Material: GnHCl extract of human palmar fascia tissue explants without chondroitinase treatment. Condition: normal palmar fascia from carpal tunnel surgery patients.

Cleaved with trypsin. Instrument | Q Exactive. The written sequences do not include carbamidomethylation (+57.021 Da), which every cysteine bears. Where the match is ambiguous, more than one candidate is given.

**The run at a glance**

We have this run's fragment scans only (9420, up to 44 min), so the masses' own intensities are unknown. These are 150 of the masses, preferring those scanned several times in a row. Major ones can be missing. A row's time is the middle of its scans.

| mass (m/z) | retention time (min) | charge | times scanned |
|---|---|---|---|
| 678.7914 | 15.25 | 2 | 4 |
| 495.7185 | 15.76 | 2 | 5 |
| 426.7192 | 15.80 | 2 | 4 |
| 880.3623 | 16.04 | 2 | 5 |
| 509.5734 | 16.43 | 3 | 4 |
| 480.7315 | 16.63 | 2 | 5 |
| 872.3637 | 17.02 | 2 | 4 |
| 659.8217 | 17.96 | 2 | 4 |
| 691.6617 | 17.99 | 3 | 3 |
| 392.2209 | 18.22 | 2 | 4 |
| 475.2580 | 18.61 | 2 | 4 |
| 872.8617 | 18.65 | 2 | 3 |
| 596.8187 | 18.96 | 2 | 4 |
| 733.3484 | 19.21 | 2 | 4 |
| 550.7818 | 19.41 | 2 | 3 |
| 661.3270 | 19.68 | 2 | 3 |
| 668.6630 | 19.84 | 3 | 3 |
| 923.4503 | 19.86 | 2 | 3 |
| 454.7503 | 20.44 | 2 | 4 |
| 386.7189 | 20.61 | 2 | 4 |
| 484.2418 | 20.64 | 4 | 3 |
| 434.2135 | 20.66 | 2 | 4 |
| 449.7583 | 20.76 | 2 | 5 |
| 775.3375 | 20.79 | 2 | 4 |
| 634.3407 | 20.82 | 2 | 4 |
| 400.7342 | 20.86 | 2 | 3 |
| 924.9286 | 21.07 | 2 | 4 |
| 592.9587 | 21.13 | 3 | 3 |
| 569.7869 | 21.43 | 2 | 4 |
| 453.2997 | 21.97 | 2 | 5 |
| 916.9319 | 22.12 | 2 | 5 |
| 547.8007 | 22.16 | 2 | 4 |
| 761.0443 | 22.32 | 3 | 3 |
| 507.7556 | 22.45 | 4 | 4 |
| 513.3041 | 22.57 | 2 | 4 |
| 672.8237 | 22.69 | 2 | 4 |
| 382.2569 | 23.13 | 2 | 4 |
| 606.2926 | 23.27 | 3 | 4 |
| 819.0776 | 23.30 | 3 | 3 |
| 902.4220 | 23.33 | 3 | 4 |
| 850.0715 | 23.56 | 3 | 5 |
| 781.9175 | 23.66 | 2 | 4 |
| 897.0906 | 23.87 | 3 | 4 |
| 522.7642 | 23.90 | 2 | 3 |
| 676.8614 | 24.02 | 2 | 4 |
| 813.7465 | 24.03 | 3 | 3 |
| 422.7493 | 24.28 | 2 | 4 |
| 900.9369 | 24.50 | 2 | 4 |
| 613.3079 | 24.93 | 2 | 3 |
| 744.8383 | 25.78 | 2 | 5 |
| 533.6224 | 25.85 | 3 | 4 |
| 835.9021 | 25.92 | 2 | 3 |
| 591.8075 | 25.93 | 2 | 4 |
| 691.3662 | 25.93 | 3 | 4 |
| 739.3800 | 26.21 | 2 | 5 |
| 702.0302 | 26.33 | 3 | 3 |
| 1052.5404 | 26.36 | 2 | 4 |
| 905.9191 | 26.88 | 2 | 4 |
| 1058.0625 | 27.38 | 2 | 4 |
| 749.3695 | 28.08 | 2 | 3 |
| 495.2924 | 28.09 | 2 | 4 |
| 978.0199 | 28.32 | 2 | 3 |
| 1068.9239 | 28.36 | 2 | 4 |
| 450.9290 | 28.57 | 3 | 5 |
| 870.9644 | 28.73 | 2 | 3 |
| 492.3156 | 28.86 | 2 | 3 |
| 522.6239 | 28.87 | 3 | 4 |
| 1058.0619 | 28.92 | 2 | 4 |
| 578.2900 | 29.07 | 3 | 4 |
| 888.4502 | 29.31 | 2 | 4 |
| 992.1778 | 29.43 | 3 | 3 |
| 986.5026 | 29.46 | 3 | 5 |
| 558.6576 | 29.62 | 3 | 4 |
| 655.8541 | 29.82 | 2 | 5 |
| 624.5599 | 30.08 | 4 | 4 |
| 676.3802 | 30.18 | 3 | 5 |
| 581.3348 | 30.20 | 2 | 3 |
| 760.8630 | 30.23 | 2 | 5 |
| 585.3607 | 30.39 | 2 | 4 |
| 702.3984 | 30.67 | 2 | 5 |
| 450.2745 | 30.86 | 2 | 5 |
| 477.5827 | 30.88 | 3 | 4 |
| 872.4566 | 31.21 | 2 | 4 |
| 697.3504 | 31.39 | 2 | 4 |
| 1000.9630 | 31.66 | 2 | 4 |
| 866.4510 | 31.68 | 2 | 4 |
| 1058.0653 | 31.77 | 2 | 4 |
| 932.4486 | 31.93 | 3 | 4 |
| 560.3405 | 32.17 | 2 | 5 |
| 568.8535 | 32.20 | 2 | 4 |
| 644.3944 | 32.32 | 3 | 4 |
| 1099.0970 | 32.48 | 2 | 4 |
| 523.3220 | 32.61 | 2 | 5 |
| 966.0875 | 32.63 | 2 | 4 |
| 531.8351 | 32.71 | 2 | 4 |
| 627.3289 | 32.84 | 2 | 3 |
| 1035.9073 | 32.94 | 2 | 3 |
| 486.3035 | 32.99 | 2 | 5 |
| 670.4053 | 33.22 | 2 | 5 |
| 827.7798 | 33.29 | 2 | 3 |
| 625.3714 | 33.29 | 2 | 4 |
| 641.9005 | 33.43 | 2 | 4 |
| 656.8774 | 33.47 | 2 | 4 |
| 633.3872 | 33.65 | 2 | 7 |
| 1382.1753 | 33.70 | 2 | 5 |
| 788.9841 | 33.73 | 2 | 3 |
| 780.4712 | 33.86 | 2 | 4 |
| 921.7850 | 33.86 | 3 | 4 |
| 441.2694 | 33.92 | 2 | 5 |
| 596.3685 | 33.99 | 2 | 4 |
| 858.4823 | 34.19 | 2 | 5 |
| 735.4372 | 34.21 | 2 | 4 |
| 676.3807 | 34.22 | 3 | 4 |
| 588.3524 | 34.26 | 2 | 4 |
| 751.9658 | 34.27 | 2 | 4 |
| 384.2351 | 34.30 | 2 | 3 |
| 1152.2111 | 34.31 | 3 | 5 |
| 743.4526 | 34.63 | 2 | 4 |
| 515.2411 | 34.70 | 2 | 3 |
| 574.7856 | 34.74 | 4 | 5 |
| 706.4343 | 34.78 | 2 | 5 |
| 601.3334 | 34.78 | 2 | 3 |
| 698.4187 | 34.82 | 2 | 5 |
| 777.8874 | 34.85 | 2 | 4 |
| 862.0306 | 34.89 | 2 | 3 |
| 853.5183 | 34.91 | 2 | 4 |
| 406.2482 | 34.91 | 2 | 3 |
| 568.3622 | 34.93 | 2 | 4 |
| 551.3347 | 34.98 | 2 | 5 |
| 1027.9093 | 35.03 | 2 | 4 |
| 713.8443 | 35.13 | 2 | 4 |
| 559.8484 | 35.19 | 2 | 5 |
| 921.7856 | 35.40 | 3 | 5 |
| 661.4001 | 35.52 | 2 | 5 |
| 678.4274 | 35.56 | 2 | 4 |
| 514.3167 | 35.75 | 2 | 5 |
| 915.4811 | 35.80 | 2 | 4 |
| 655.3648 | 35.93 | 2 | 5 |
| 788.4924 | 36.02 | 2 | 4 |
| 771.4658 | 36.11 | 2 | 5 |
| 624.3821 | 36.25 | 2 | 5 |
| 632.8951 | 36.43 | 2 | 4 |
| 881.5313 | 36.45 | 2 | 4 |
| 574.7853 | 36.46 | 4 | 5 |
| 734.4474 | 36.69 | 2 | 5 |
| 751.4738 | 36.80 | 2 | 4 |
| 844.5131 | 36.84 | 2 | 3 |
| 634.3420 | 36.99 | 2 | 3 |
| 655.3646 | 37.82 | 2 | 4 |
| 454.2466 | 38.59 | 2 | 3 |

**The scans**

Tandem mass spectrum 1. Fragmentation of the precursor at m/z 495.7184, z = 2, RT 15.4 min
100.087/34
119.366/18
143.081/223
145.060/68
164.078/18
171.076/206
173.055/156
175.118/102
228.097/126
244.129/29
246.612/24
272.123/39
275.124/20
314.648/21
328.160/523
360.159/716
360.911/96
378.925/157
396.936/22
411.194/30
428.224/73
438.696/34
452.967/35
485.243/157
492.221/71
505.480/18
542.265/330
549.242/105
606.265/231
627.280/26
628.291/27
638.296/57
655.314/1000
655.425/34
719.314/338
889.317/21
Rank 1: DGVP(ox)GGP(ox)GM(ox)R 0.75
From: Collagen alpha-1(III) chain (COL3A1, P02461), if the peptide is right
Identified fragments:
145.060,a2
173.055,b2
175.118,y1
228.097,internal P(ox)GG
244.129,a3
272.123,b3
275.124,y5 2+
328.160,y7-CH4SO 2+
360.159,y7 2+
428.224,y4-CH4SO
485.243,y5-CH4SO
492.221,y4
542.265,y6-CH4SO
549.242,y5
606.265,y6
655.314,y7-CH4SO
719.314,y7

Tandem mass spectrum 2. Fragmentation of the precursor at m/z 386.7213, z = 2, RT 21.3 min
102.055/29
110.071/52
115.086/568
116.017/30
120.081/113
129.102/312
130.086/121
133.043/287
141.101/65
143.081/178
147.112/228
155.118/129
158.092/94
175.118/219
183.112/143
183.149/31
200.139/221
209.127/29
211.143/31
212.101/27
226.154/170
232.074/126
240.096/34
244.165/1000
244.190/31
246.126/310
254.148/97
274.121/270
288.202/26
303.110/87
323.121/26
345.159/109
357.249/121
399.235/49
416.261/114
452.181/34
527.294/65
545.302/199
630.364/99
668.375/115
Rank 1: AACLLPK 0.99
From: Albumin (ALB, P02768)
Identified fragments:
115.086,a2
129.102,y1-H2O
130.086,y1-NH3
133.043,immonium C(cam)
143.081,b2
147.112,y1
183.149,internal LP-CO
211.143,internal LP
226.154,y2-H2O
232.074,internal AC
244.165,y2
246.126,internal CL-CO
274.121,internal CL
303.110,b3
345.159,internal ACL
357.249,y3
630.364,y5

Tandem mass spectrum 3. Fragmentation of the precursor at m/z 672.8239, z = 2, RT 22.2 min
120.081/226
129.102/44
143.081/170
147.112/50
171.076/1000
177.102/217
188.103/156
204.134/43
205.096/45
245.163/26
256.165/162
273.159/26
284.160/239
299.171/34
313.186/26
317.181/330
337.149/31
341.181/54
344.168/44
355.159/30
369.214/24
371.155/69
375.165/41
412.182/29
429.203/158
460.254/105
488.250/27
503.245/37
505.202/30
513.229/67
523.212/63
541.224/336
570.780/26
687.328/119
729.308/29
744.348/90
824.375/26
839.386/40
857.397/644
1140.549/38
Rank 1: GFP(ox)GLP(ox)GPSGEP(ox)GK 0.75
From: Collagen alpha-1(I) chain (COL1A1, P02452) (or a close relative), if the peptide is right
Identified fragments:
120.081,immonium F
129.102,y1-H2O
143.081,internal P(ox)G-CO
147.112,y1
171.076,internal P(ox)G
177.102,a2
204.134,y2
205.096,b2
284.160,internal P(ox)GL
299.171,y3-H2O
317.181,y3
341.181,internal GLP(ox)G
344.168,y7 2+
355.159,internal P(ox)GPS
371.155,internal PSGE
375.165,b4
412.182,internal P(ox)GPSG
429.203,y9 2+
460.254,a5
488.250,b5
503.245,y5
541.224,internal P(ox)GPSGE
570.780,y12 2+
687.328,y7
744.348,y8
839.386,y9-H2O
857.397,y9
1140.549,y12

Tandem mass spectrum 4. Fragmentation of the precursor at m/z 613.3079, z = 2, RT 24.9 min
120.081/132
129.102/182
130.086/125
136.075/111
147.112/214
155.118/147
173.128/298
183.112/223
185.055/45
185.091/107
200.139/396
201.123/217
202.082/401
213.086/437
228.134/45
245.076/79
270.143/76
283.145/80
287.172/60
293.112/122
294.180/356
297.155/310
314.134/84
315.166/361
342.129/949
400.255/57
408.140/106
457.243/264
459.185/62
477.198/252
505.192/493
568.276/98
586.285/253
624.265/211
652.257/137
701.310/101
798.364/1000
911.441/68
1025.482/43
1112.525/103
Rank 1: ISNIPDEYFK 0.99
From: Lumican (LUM, P51884)
Identified fragments:
120.081,immonium F
129.102,y1-H2O
130.086,y1-NH3
136.075,immonium Y
147.112,y1
173.128,a2
183.112,b2-H2O
185.091,internal PD-CO
200.139,internal NI-CO
201.123,b2
202.082,internal SN
213.086,internal PD
228.134,internal NI
245.076,internal DE
287.172,a3
293.112,internal EY
294.180,y2
297.155,b3-H2O
315.166,b3
342.129,internal PDE
408.140,internal DEY
457.243,y3
505.192,internal PDEY
568.276,y4-H2O
586.285,y4
652.257,internal PDEYF
701.310,y5
798.364,y6
911.441,y7
1025.482,y8
1112.525,y9

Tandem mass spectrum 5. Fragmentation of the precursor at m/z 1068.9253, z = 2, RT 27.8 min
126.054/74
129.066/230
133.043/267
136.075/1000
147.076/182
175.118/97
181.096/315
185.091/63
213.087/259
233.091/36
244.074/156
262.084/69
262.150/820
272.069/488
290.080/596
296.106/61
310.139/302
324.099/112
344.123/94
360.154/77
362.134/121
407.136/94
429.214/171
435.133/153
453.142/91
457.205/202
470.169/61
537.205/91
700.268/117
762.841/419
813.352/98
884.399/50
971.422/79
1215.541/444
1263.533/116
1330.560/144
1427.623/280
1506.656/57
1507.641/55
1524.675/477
Rank 1: ECYCPPDFPSALYCDSR 0.99
From: Prolargin (PRELP, P51888)
Identified fragments:
133.043,immonium C(cam)
136.075,immonium Y
175.118,y1
185.091,internal PS
213.087,internal PD
262.084,a2
262.150,y2
272.069,b2-H2O
290.080,b2
296.106,internal CY-CO
310.139,internal PPD
324.099,internal CY
360.154,y3-NH3
435.133,b3-H2O
453.142,b3
457.205,internal PPDF
470.169,internal CPPD
537.205,y4
700.268,y5
762.841,y13 2+
813.352,y6
971.422,y8
1215.541,y10
1330.560,y11
1427.623,y12
1506.656,y13-H2O
1507.641,y13-NH3
1524.675,y13

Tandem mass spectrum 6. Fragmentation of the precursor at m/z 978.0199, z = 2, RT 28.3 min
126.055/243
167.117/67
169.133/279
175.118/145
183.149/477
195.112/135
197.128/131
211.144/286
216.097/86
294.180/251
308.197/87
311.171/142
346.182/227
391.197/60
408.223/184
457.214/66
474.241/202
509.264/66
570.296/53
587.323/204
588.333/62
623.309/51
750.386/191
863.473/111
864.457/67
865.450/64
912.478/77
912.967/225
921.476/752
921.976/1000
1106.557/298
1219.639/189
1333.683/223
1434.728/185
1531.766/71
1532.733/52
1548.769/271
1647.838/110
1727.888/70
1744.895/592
Rank 1: IPPVNTNLENLYLQGNR 0.99
From: Fibromodulin (FMOD, Q06828)
Identified fragments:
167.117,internal PP-CO
169.133,internal PV-CO
175.118,y1
183.149,a2
195.112,internal PP
197.128,internal PV
211.144,b2
216.097,internal NT
294.180,internal PPV
308.197,b3
311.171,internal PVN
346.182,y3
391.197,internal NLY
408.223,internal PPVN
457.214,y4-NH3
474.241,y4
570.296,y5-NH3
587.323,y5
623.309,internal PPVNTN
750.386,y6
863.473,y7
912.478,y16-H2O 2+
912.967,y16-NH3 2+
921.476,y16 2+
921.976,y16 2+ 13C
1106.557,y9
1219.639,y10
1333.683,y11
1434.728,y12
1548.769,y13
1647.838,y14
1744.895,y15

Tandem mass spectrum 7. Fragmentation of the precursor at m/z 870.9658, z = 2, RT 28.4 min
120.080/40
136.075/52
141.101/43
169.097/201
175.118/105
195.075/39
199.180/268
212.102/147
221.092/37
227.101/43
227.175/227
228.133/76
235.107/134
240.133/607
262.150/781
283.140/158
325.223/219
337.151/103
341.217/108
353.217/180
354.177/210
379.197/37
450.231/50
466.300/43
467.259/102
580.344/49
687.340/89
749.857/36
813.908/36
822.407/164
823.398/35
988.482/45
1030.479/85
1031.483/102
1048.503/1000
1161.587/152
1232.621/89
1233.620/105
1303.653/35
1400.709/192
Rank 1: ILNPAAIPEGQFIDSR 0.99
From: Myosin-7 (MYH7, P12883)
Identified fragments:
120.080,immonium F
141.101,internal PA-CO
169.097,internal PA
175.118,y1
199.180,a2
212.102,internal NP
227.101,internal PE
227.175,b2
228.133,internal LN
240.133,internal PAA
262.150,y2
283.140,internal NPA
341.217,b3
353.217,internal PAAI
354.177,internal NPAA
580.344,b6
822.407,y7
1031.483,y9-NH3
1048.503,y9
1161.587,y10
1232.621,y11
1233.620,y11 13C
1303.653,y12
1400.709,y13

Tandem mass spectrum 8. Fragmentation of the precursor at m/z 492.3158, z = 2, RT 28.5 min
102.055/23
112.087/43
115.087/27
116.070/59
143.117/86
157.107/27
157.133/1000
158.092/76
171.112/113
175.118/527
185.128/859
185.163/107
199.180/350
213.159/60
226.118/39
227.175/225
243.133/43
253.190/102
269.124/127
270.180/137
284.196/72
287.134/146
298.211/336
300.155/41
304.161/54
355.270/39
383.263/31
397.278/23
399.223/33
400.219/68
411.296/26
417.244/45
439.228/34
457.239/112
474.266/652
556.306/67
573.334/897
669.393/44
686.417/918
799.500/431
Rank 1: ALILVGLER 0.99
From: Collagen alpha-3(VI) chain (COL6A3, P12111)
Identified fragments:
102.055,immonium E
112.087,immonium R-NH3
143.117,internal GL-CO
157.107,y1-H2O
157.133,a2
158.092,y1-NH3
171.112,internal GL
175.118,y1
185.128,b2
185.163,internal LV-CO
199.180,internal LI-CO
213.159,internal LV
227.175,internal LI
243.133,internal LE
270.180,internal LVG
287.134,y2-NH3
298.211,b3
300.155,internal GLE
304.161,y2
383.263,internal ILVG
399.223,internal VGLE
400.219,y3-NH3
411.296,b4
417.244,y3
457.239,y4-NH3
474.266,y4
556.306,y5-NH3
573.334,y5
669.393,y6-NH3
686.417,y6
799.500,y7

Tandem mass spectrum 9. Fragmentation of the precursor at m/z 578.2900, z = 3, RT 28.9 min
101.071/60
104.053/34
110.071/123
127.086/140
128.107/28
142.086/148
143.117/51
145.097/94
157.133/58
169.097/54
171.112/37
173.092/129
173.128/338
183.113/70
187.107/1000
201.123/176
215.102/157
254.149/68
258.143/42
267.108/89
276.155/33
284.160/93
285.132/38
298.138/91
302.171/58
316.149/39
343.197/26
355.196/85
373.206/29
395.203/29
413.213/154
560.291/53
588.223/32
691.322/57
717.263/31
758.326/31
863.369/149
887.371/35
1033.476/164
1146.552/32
Rank 1: DVTVTAIGIGDMFHEK 0.99
From: Collagen alpha-2(VI) chain (COL6A2, P12110)
Identified fragments:
104.053,immonium M
110.071,immonium H
143.117,internal IG-CO
145.097,internal TA-CO
171.112,internal IG
173.092,internal TA
173.128,internal VT-CO
183.113,internal VT-H2O
187.107,a2
201.123,internal VT
215.102,b2
258.143,y2-H2O
267.108,internal HE
276.155,y2
284.160,internal TVT-H2O
285.132,internal FH
298.138,b3-H2O
302.171,internal TVT
316.149,b3
343.197,internal TAIG
373.206,internal TVTA
395.203,y3-H2O
413.213,y3
691.322,y5
863.369,y7
1033.476,y9
1146.552,y10

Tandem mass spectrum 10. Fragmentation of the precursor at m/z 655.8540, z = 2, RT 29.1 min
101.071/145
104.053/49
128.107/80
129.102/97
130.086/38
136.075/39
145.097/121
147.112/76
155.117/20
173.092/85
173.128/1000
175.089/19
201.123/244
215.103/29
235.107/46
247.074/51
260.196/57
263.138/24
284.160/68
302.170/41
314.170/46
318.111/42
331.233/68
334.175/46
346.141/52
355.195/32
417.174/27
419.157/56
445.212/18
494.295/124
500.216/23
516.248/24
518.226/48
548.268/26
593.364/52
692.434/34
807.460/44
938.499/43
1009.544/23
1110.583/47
Rank 1: TVTAMDVVYALK 0.99
From: Histone H4 (H4C1, P62805)
Identified fragments:
104.053,immonium M
129.102,y1-H2O
130.086,y1-NH3
136.075,immonium Y
145.097,internal TA-CO
147.112,y1
173.092,internal TA
173.128,a2
201.123,b2
215.103,internal DV
235.107,internal YA
247.074,internal MD
260.196,y2
263.138,internal VY
284.160,b3-H2O
302.170,b3
314.170,internal DVV
318.111,internal AMD
331.233,y3
334.175,internal VYA
346.141,internal MDV
355.195,b4-H2O
419.157,internal TAMD
445.212,internal MDVV
494.295,y4
593.364,y5
692.434,y6
807.460,y7
938.499,y8
1009.544,y9
1110.583,y10

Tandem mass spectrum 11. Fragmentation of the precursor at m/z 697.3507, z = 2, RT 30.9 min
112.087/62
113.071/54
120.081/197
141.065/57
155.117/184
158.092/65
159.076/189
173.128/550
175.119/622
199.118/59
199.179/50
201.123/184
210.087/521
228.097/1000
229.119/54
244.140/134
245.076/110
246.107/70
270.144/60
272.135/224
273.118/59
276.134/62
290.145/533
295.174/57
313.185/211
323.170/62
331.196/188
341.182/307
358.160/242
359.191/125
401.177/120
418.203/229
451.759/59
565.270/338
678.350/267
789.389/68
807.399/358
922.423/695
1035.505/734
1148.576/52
Rank 1: ASSIIDELFQDR 0.99
From: Clusterin (CLU, P10909)
Identified fragments:
112.087,immonium R-NH3
120.081,immonium F
141.065,b2-H2O
158.092,y1-NH3
159.076,b2
173.128,internal SI-CO
175.119,y1
201.123,internal SI
228.097,b3-H2O
229.119,internal ID
245.076,internal DE
246.107,b3
272.135,y2-H2O
273.118,y2-NH3
276.134,internal FQ
290.145,y2
331.196,a4
341.182,b4-H2O
358.160,internal IDE
359.191,b4
401.177,y3-NH3
418.203,y3
565.270,y4
678.350,y5
789.389,y6-H2O
807.399,y6
922.423,y7
1035.505,y8

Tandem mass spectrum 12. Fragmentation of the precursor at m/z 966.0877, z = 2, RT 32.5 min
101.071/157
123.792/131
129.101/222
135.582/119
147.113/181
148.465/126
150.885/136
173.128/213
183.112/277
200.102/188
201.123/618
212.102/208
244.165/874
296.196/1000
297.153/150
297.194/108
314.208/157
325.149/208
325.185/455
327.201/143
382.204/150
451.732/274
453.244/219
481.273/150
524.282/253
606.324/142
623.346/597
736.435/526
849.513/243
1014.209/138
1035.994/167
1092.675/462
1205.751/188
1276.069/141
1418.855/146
Rank 1: VTIAQGGVLPNIQAVLLPK 0.90
From: Histone H2A type 1-A (H2AC1, Q96QV6) (or a close relative)
Identified fragments:
101.071,immonium Q
129.101,y1-H2O
147.113,y1
173.128,a2
183.112,b2-H2O
200.102,internal AQ
201.123,b2
212.102,internal PN
244.165,y2
296.196,b3-H2O
314.208,b3
325.185,internal LPN
327.201,internal GGVL
453.244,internal PNIQ
524.282,internal PNIQA
623.346,internal PNIQAV
1092.675,y10
1205.751,y11

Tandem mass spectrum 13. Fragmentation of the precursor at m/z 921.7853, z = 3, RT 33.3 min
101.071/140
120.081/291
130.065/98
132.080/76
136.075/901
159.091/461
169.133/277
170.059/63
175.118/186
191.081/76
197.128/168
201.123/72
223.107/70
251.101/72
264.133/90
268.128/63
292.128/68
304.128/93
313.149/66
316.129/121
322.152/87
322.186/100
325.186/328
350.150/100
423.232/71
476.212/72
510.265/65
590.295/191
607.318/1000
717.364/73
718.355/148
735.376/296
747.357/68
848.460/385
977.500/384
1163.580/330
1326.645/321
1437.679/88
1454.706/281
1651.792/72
Rank 1: ASYSGVSLFSNPVQYWEIQPSTFR 0.90
From: Decorin (DCN, P07585)
Identified fragments:
101.071,immonium Q
120.081,immonium F
136.075,immonium Y
159.091,immonium W
169.133,internal PV-CO
175.118,y1
197.128,internal PV
201.123,internal SL
223.107,internal SY-CO
251.101,internal SY
264.133,internal QY-CO
292.128,internal QY
304.128,b3-H2O
313.149,internal QPS
316.129,internal WE
322.152,internal YW-CO
322.186,y2
325.186,internal PVQ
350.150,internal YW
423.232,y3
510.265,y4
590.295,y5-NH3
607.318,y5
717.364,y6-H2O
718.355,y6-NH3
735.376,y6
747.357,b8-H2O
848.460,y7
977.500,y8
1163.580,y9
1326.645,y10
1454.706,y11

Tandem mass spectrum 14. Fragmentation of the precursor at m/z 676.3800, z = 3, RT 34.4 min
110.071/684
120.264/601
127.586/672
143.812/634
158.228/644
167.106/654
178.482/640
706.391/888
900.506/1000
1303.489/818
Rank 1: NHLVEIPPNLPSSLVELR 0.60
From: Biglycan (BGN, P21810), if the peptide is right
Identified fragments:
110.071,immonium H
706.391,b6
900.506,b8

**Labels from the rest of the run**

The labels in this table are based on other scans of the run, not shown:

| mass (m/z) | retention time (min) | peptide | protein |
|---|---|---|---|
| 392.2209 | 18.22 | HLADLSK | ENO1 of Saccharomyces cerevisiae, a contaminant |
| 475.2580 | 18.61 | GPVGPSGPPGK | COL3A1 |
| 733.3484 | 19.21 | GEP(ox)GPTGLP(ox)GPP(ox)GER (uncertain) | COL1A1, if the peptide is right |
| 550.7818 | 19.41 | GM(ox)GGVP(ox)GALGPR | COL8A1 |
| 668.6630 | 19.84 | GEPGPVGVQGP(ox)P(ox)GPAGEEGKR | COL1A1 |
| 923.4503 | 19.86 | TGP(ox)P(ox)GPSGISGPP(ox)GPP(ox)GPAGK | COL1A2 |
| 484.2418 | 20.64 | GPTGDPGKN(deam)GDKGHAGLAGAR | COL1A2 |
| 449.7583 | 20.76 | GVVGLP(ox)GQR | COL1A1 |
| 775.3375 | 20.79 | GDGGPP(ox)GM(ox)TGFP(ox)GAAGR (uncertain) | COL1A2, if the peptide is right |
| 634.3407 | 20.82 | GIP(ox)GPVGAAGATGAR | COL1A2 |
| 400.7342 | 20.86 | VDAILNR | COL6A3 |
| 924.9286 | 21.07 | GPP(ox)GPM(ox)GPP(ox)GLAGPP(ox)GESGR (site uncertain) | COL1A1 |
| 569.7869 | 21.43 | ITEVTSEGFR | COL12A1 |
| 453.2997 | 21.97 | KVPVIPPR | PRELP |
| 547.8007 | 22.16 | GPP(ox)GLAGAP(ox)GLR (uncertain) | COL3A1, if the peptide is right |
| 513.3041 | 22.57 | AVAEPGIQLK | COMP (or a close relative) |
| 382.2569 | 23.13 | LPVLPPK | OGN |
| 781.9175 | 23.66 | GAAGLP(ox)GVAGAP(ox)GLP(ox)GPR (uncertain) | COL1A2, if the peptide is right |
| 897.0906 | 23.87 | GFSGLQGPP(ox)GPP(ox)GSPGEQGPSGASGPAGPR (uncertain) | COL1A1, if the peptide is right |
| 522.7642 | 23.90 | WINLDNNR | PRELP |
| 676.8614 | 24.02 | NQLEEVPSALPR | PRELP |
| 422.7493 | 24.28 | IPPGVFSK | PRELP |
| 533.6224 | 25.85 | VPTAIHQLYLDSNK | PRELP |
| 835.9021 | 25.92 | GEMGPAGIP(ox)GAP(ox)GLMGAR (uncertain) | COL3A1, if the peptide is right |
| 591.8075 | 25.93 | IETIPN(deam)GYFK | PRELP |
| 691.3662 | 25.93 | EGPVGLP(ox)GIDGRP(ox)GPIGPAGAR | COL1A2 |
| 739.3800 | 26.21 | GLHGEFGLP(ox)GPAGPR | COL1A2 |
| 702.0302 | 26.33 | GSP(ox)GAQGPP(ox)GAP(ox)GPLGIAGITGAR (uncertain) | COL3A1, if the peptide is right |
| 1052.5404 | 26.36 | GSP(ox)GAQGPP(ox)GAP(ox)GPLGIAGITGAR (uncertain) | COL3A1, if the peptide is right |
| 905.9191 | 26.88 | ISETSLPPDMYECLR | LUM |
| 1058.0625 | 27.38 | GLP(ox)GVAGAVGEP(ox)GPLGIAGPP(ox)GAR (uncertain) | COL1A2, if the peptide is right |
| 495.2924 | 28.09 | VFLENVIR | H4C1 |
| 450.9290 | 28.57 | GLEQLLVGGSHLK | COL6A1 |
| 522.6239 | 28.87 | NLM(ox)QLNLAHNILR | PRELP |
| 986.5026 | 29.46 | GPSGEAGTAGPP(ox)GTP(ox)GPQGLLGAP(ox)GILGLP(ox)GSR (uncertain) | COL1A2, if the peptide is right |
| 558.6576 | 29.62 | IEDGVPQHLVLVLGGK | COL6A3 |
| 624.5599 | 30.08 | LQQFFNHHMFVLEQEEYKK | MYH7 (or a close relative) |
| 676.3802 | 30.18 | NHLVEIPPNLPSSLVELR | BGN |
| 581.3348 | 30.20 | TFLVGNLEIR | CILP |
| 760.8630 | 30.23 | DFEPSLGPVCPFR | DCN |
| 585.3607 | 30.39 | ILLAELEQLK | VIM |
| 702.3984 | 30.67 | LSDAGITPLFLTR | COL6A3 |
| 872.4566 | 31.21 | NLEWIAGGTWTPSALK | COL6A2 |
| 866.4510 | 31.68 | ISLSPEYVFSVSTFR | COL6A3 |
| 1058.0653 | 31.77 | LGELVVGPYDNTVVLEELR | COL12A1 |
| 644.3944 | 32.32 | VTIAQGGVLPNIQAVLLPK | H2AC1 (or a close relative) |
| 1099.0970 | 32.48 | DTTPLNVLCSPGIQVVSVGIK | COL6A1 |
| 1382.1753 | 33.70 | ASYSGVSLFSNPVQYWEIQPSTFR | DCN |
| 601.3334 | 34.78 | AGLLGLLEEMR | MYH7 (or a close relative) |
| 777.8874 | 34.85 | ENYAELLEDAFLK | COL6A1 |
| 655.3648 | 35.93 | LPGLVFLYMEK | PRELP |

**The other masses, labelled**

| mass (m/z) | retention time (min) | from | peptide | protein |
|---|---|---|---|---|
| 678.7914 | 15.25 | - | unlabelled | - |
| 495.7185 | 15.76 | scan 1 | DGVP(ox)GGP(ox)GM(ox)R (uncertain) | COL3A1, if the peptide is right |
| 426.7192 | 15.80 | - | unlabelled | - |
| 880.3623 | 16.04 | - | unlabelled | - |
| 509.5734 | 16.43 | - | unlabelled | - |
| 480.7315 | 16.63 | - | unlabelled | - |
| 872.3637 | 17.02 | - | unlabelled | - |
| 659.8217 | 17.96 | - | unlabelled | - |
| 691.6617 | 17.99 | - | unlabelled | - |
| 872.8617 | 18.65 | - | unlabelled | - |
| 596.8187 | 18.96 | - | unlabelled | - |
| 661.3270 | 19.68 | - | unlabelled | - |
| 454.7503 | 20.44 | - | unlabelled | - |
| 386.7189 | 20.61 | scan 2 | AACLLPK | ALB |
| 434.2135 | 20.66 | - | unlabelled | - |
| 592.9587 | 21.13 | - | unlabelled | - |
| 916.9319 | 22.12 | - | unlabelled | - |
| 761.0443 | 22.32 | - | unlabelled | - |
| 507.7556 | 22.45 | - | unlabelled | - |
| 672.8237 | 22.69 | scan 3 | GFP(ox)GLP(ox)GPSGEP(ox)GK (uncertain) | COL1A1 (or a close relative), if the peptide is right |
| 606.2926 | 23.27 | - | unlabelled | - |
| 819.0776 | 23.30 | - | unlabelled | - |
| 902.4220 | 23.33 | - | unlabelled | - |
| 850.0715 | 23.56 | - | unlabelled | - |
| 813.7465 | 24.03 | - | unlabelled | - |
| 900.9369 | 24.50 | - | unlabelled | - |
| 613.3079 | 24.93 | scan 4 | ISNIPDEYFK | LUM |
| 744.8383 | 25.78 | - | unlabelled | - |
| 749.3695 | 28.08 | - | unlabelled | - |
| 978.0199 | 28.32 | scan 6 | IPPVNTNLENLYLQGNR | FMOD |
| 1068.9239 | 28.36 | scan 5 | ECYCPPDFPSALYCDSR | PRELP |
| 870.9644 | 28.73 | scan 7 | ILNPAAIPEGQFIDSR | MYH7 |
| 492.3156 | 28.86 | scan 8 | ALILVGLER | COL6A3 |
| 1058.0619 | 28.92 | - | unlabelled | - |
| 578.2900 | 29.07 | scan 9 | DVTVTAIGIGDMFHEK | COL6A2 |
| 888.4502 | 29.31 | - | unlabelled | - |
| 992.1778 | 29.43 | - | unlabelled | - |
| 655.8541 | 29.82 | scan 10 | TVTAMDVVYALK | H4C1 |
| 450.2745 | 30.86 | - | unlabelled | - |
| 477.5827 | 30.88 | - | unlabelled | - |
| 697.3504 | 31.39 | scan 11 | ASSIIDELFQDR | CLU |
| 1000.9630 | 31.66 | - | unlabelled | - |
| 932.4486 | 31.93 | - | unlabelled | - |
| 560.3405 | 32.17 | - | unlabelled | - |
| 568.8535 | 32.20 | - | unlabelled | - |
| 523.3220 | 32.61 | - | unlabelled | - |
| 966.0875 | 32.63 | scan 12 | VTIAQGGVLPNIQAVLLPK | H2AC1 (or a close relative) |
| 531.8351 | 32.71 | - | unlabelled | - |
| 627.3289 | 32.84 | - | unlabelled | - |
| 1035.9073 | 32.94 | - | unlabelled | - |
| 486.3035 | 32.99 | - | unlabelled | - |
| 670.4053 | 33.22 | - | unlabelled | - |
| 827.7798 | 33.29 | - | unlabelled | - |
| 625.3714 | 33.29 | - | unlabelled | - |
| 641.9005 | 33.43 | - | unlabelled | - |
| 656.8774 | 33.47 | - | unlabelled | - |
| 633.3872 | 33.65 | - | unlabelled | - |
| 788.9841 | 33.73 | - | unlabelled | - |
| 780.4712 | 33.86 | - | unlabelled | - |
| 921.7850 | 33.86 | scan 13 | ASYSGVSLFSNPVQYWEIQPSTFR | DCN |
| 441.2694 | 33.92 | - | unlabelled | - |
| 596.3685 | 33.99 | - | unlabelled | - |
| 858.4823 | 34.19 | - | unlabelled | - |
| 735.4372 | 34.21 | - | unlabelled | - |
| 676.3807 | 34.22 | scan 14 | NHLVEIPPNLPSSLVELR (uncertain) | BGN, if the peptide is right |
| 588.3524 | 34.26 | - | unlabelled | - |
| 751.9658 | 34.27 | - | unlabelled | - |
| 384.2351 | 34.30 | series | probably a PEG-type polymer or detergent, in a series with steps of C2H4O | - |
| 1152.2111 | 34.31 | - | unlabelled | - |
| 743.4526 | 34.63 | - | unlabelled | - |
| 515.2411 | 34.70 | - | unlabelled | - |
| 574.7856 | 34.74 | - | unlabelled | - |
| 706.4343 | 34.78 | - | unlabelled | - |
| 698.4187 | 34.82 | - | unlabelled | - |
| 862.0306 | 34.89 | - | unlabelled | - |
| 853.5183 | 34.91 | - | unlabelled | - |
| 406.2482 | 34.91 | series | probably a PEG-type polymer or detergent, in a series with steps of C2H4O | - |
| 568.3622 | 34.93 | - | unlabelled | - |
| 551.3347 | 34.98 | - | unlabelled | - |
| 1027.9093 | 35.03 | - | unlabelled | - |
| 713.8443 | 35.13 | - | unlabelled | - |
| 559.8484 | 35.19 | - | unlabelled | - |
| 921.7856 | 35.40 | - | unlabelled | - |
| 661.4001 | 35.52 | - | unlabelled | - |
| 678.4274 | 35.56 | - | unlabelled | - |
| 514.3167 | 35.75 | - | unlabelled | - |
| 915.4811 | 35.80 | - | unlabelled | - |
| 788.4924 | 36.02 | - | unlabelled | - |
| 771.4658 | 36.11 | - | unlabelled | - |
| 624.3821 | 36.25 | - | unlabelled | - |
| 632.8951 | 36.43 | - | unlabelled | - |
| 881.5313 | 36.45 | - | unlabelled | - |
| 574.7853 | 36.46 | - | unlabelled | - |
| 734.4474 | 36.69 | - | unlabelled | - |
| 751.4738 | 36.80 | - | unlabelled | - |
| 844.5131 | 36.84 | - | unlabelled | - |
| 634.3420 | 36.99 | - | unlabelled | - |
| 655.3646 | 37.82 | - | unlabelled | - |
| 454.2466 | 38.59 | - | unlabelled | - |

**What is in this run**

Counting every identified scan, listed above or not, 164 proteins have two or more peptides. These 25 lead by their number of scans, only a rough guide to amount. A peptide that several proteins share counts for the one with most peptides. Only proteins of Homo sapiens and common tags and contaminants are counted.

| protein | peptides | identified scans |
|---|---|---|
| Collagen alpha-2(I) chain (COL1A2, P08123) | 61 | 208 |
| Collagen alpha-1(I) chain (COL1A1, P02452) | 59 | 193 |
| Collagen alpha-3(VI) chain (COL6A3, P12111) | 104 | 178 |
| Collagen alpha-1(XII) chain (COL12A1, Q99715) | 95 | 131 |
| Tenascin-X (TNXB, P22105) | 100 | 120 |
| Collagen alpha-1(III) chain (COL3A1, P02461) | 43 | 112 |
| Prolargin (PRELP, P51888) | 24 | 89 |
| Fibrillin-1 (FBN1, P35555) | 57 | 79 |
| Cartilage oligomeric matrix protein (COMP, P49747) | 37 | 67 |
| Collagen alpha-2(VI) chain (COL6A2, P12110) | 33 | 67 |
| Collagen alpha-1(VI) chain (COL6A1, P12109) | 29 | 65 |
| Fibronectin (FN1, P02751) | 54 | 64 |
| Decorin (DCN, P07585) | 21 | 56 |
| Myosin-7 (MYH7, P12883) | 46 | 52 |
| Vimentin (VIM, P08670) | 34 | 52 |
| Biglycan (BGN, P21810) | 16 | 45 |
| Tenascin (TNC, P24821) | 32 | 40 |
| Cartilage intermediate layer protein 1 (CILP, O75339) | 22 | 40 |
| Fibromodulin (FMOD, Q06828) | 15 | 39 |
| Actin, cytoplasmic 2 (ACTG1, P63261) | 17 | 38 |
| Prelamin-A/C (LMNA, P02545) | 28 | 33 |
| Lumican (LUM, P51884) | 13 | 33 |
| Basement membrane-specific heparan sulfate proteoglycan core protein (HSPG2, P98160) | 28 | 28 |
| Transforming growth factor-beta-induced protein ig-h3 (TGFBI, Q15582) | 22 | 26 |
| Albumin (ALB, P02768) | 22 | 26 |

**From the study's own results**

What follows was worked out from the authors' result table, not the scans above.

== Protein composition of human normal palmar fascia explant tissue ==

Normal palmar fascia was obtained from patients undergoing carpal tunnel surgery. It was cultured briefly as explants, then extracted with guanidine hydrochloride and analysed by label-free mass spectrometry. Palmar fascia is a dense connective tissue, and Dupuytren's disease develops in it.

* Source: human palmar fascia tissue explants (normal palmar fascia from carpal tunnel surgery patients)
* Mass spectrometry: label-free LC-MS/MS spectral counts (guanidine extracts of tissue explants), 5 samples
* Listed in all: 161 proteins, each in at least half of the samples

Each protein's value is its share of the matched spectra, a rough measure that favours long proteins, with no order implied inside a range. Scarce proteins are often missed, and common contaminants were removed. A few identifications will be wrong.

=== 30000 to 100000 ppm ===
gene name	protein
COL12A1	Collagen alpha-1(XII) chain
COL1A1	Collagen alpha-1(I) chain
COL6A1	Collagen alpha-1(VI) chain
COL6A3	Collagen alpha-3(VI) chain
FBN1	Fibrillin-1
FN1	Fibronectin
PRELP	Prolargin
TNXB	Tenascin-X

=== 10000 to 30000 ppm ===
gene	protein
ALB	Albumin
ANXA2	Annexin A2
BGN	Biglycan
CILP	Cartilage intermediate layer protein 1
CILP2	Cartilage intermediate layer protein 2
COL1A2	Collagen alpha-2(I) chain
COL6A2	Collagen alpha-2(VI) chain
COMP	Cartilage oligomeric matrix protein
DCN	Decorin
FMOD	Fibromodulin
LMNA	Prelamin-A/C
LUM	Lumican
MYOC	Myocilin
TGFBI	Transforming growth factor-beta-induced protein ig-h3
THBS4	Thrombospondin-4
TNC	Tenascin
VIM	Vimentin

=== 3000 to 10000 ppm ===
gene	protein name
ACTB	Actin, cytoplasmic 1
AMBP	Protein AMBP
ANXA1	Annexin A1
ANXA5	Annexin A5
APCS	Serum amyloid P-component
ASPN	Asporin
ATP5F1A	ATP synthase F(1) complex subunit alpha, mitochondrial
CLU	Clusterin
COL3A1	Collagen alpha-1(III) chain
GAPDH	Glyceraldehyde-3-phosphate dehydrogenase
GSN	Gelsolin
H2BC12	Histone H2B type 1-K
H4C1	Histone H4
HBB	Hemoglobin subunit beta
HSPG2	Basement membrane-specific heparan sulfate proteoglycan core protein
OGN	Mimecan
TPM2	Tropomyosin beta chain
VCAN	Versican core protein
VTN	Vitronectin

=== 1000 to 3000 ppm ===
symbol	protein name
ABI3BP	Target of Nesh-SH3
ACTA1	Actin, alpha skeletal muscle
ACTN1	Alpha-actinin-1
AHNAK	Neuroblast differentiation-associated protein AHNAK
ANXA4	Annexin A4
ANXA6	Annexin A6
APOA1	Apolipoprotein A-I
ATP5F1B	ATP synthase F(1) complex subunit beta, mitochondrial
CALM1	Calmodulin-1
CAVIN1	Caveolae-associated protein 1
CD44	CD44 antigen
CMA1	Chymase
COL15A1	Collagen alpha-1(XV) chain
COL4A1	Collagen alpha-1(IV) chain
COL4A2	Collagen alpha-2(IV) chain
COL8A1	Collagen alpha-1(VIII) chain
CRYAB	Alpha-crystallin B chain
CYB5R3	NADH-cytochrome b5 reductase 3
DPT	Dermatopontin
EEF1A1P5	Putative elongation factor 1-alpha-like 3
EHD2	EH domain-containing protein 2
EMILIN1	EMILIN-1
ENO1	Alpha-enolase
FBLN1	Fibulin-1
FHL1	Four and a half LIM domains protein 1
GPX3	Glutathione peroxidase 3
H1-0	Histone H1.0
H2AC11	Histone H2A type 1
H2AZ1	Histone H2A.Z
H2BC11	Histone H2B type 1-J
H3-7	Histone H3-7
H3C15	Histone H3.2
HBA1	Hemoglobin subunit alpha
HSPA1A	Heat shock 70 kDa protein 1A
HSPB1	Heat shock protein beta-1
HTRA1	Serine protease HTRA1
IGHA1	Immunoglobulin heavy constant alpha 1
IGHG1	Immunoglobulin heavy constant gamma 1
IGKC	Immunoglobulin kappa constant
LGALS1	Galectin-1
MAMDC2	MAM domain-containing protein 2
MDH2	Malate dehydrogenase, mitochondrial
MFAP2	Microfibrillar-associated protein 2
MFAP5	Microfibrillar-associated protein 5
MFGE8	Lactadherin
MMP3	Stromelysin-1
MYH9	Myosin-9
MYL1	Myosin light chain 1/3, skeletal muscle isoform
MYL2	Myosin regulatory light chain 2, ventricular/cardiac muscle isoform
NID1	Nidogen-1
OLFML1	Olfactomedin-like protein 1
P4HB	Protein disulfide-isomerase
PKM	Pyruvate kinase PKM
PLA2G2A	Phospholipase A2, membrane associated
PPIA	Peptidyl-prolyl cis-trans isomerase A
PRDX1	Peroxiredoxin-1
PRG4	Proteoglycan 4
RPS27A	Ubiquitin-ribosomal protein eS31 fusion protein
S100A6	Protein S100-A6
SOD2	Superoxide dismutase [Mn], mitochondrial
SOD3	Extracellular superoxide dismutase [Cu-Zn]
SRPX2	Sushi repeat-containing protein SRPX2
TAGLN	Transgelin
THBS1	Thrombospondin-1
TNMD	Tenomodulin
TPI1	Triosephosphate isomerase
TUBA1C	Tubulin alpha-1C chain
TUBB2B	Tubulin beta-2B chain

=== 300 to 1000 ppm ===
gene	name
ACAN	Aggrecan core protein
AKR1C1	Aldo-keto reductase family 1 member C1
APOA4	Apolipoprotein A-IV
C9	Complement component C9
CAV1	Caveolin-1
CDH13	Cadherin-13
COL14A1	Collagen alpha-1(XIV) chain
COL2A1	Collagen alpha-1(II) chain
COL5A2	Collagen alpha-2(V) chain
CYCS	Cytochrome c
DLST	Dihydrolipoyllysine-residue succinyltransferase component of 2-oxoglutarate dehydrogenase complex, mitochondrial
FABP4	Fatty acid-binding protein, adipocyte
FBLN2	Fibulin-2
FLNA	Filamin-A
GLUD1	Glutamate dehydrogenase 1, mitochondrial
H1-4	Histone H1.4
HADHB	Trifunctional enzyme subunit beta, mitochondrial
HNRNPK	Heterogeneous nuclear ribonucleoprotein K
HRG	Histidine-rich glycoprotein
HSPA8	Heat shock cognate 71 kDa protein
HSPA9	Stress-70 protein, mitochondrial
IGHG3	Immunoglobulin heavy constant gamma 3
ITIH1	Inter-alpha-trypsin inhibitor heavy chain H1
KERA	Keratocan
LAMB2	Laminin subunit beta-2
LDHA	L-lactate dehydrogenase A chain
LGALS3	Galectin-3
LTBP2	Latent-transforming growth factor beta-binding protein 2
LYZ	Lysozyme C
MATN2	Matrilin-2
MFAP4	Microfibril-associated glycoprotein 4
MYL12B	Myosin regulatory light chain 12B
MYL3	Myosin light chain 3
MYO1C	Unconventional myosin-Ic
OBSCN	Obscurin
OLFML3	Olfactomedin-like protein 3
PFN1	Profilin-1
PPIB	Peptidyl-prolyl cis-trans isomerase B
PRDX2	Peroxiredoxin-2
PSAP	Prosaposin
RPS16	Small ribosomal subunit protein uS9
S100A11	Protein S100-A11
S100A4	Protein S100-A4
SERPINH1	Serpin H1
SOD1	Superoxide dismutase [Cu-Zn]
TAGLN2	Transgelin-2
TINAGL1	Tubulointerstitial nephritis antigen-like
VDAC1	Non-selective voltage-gated ion channel VDAC1
YWHAH	14-3-3 protein eta

The extract is dominated by extracellular matrix. Collagens VI, XII and I, tenascin-X, fibrillin-1 and the small leucine-rich proteoglycans prolargin, biglycan and decorin rank highest. Some intracellular proteins are also prominent, such as myosin-7, vimentin, lamin A/C and histones, which fits a sparsely cellular tissue.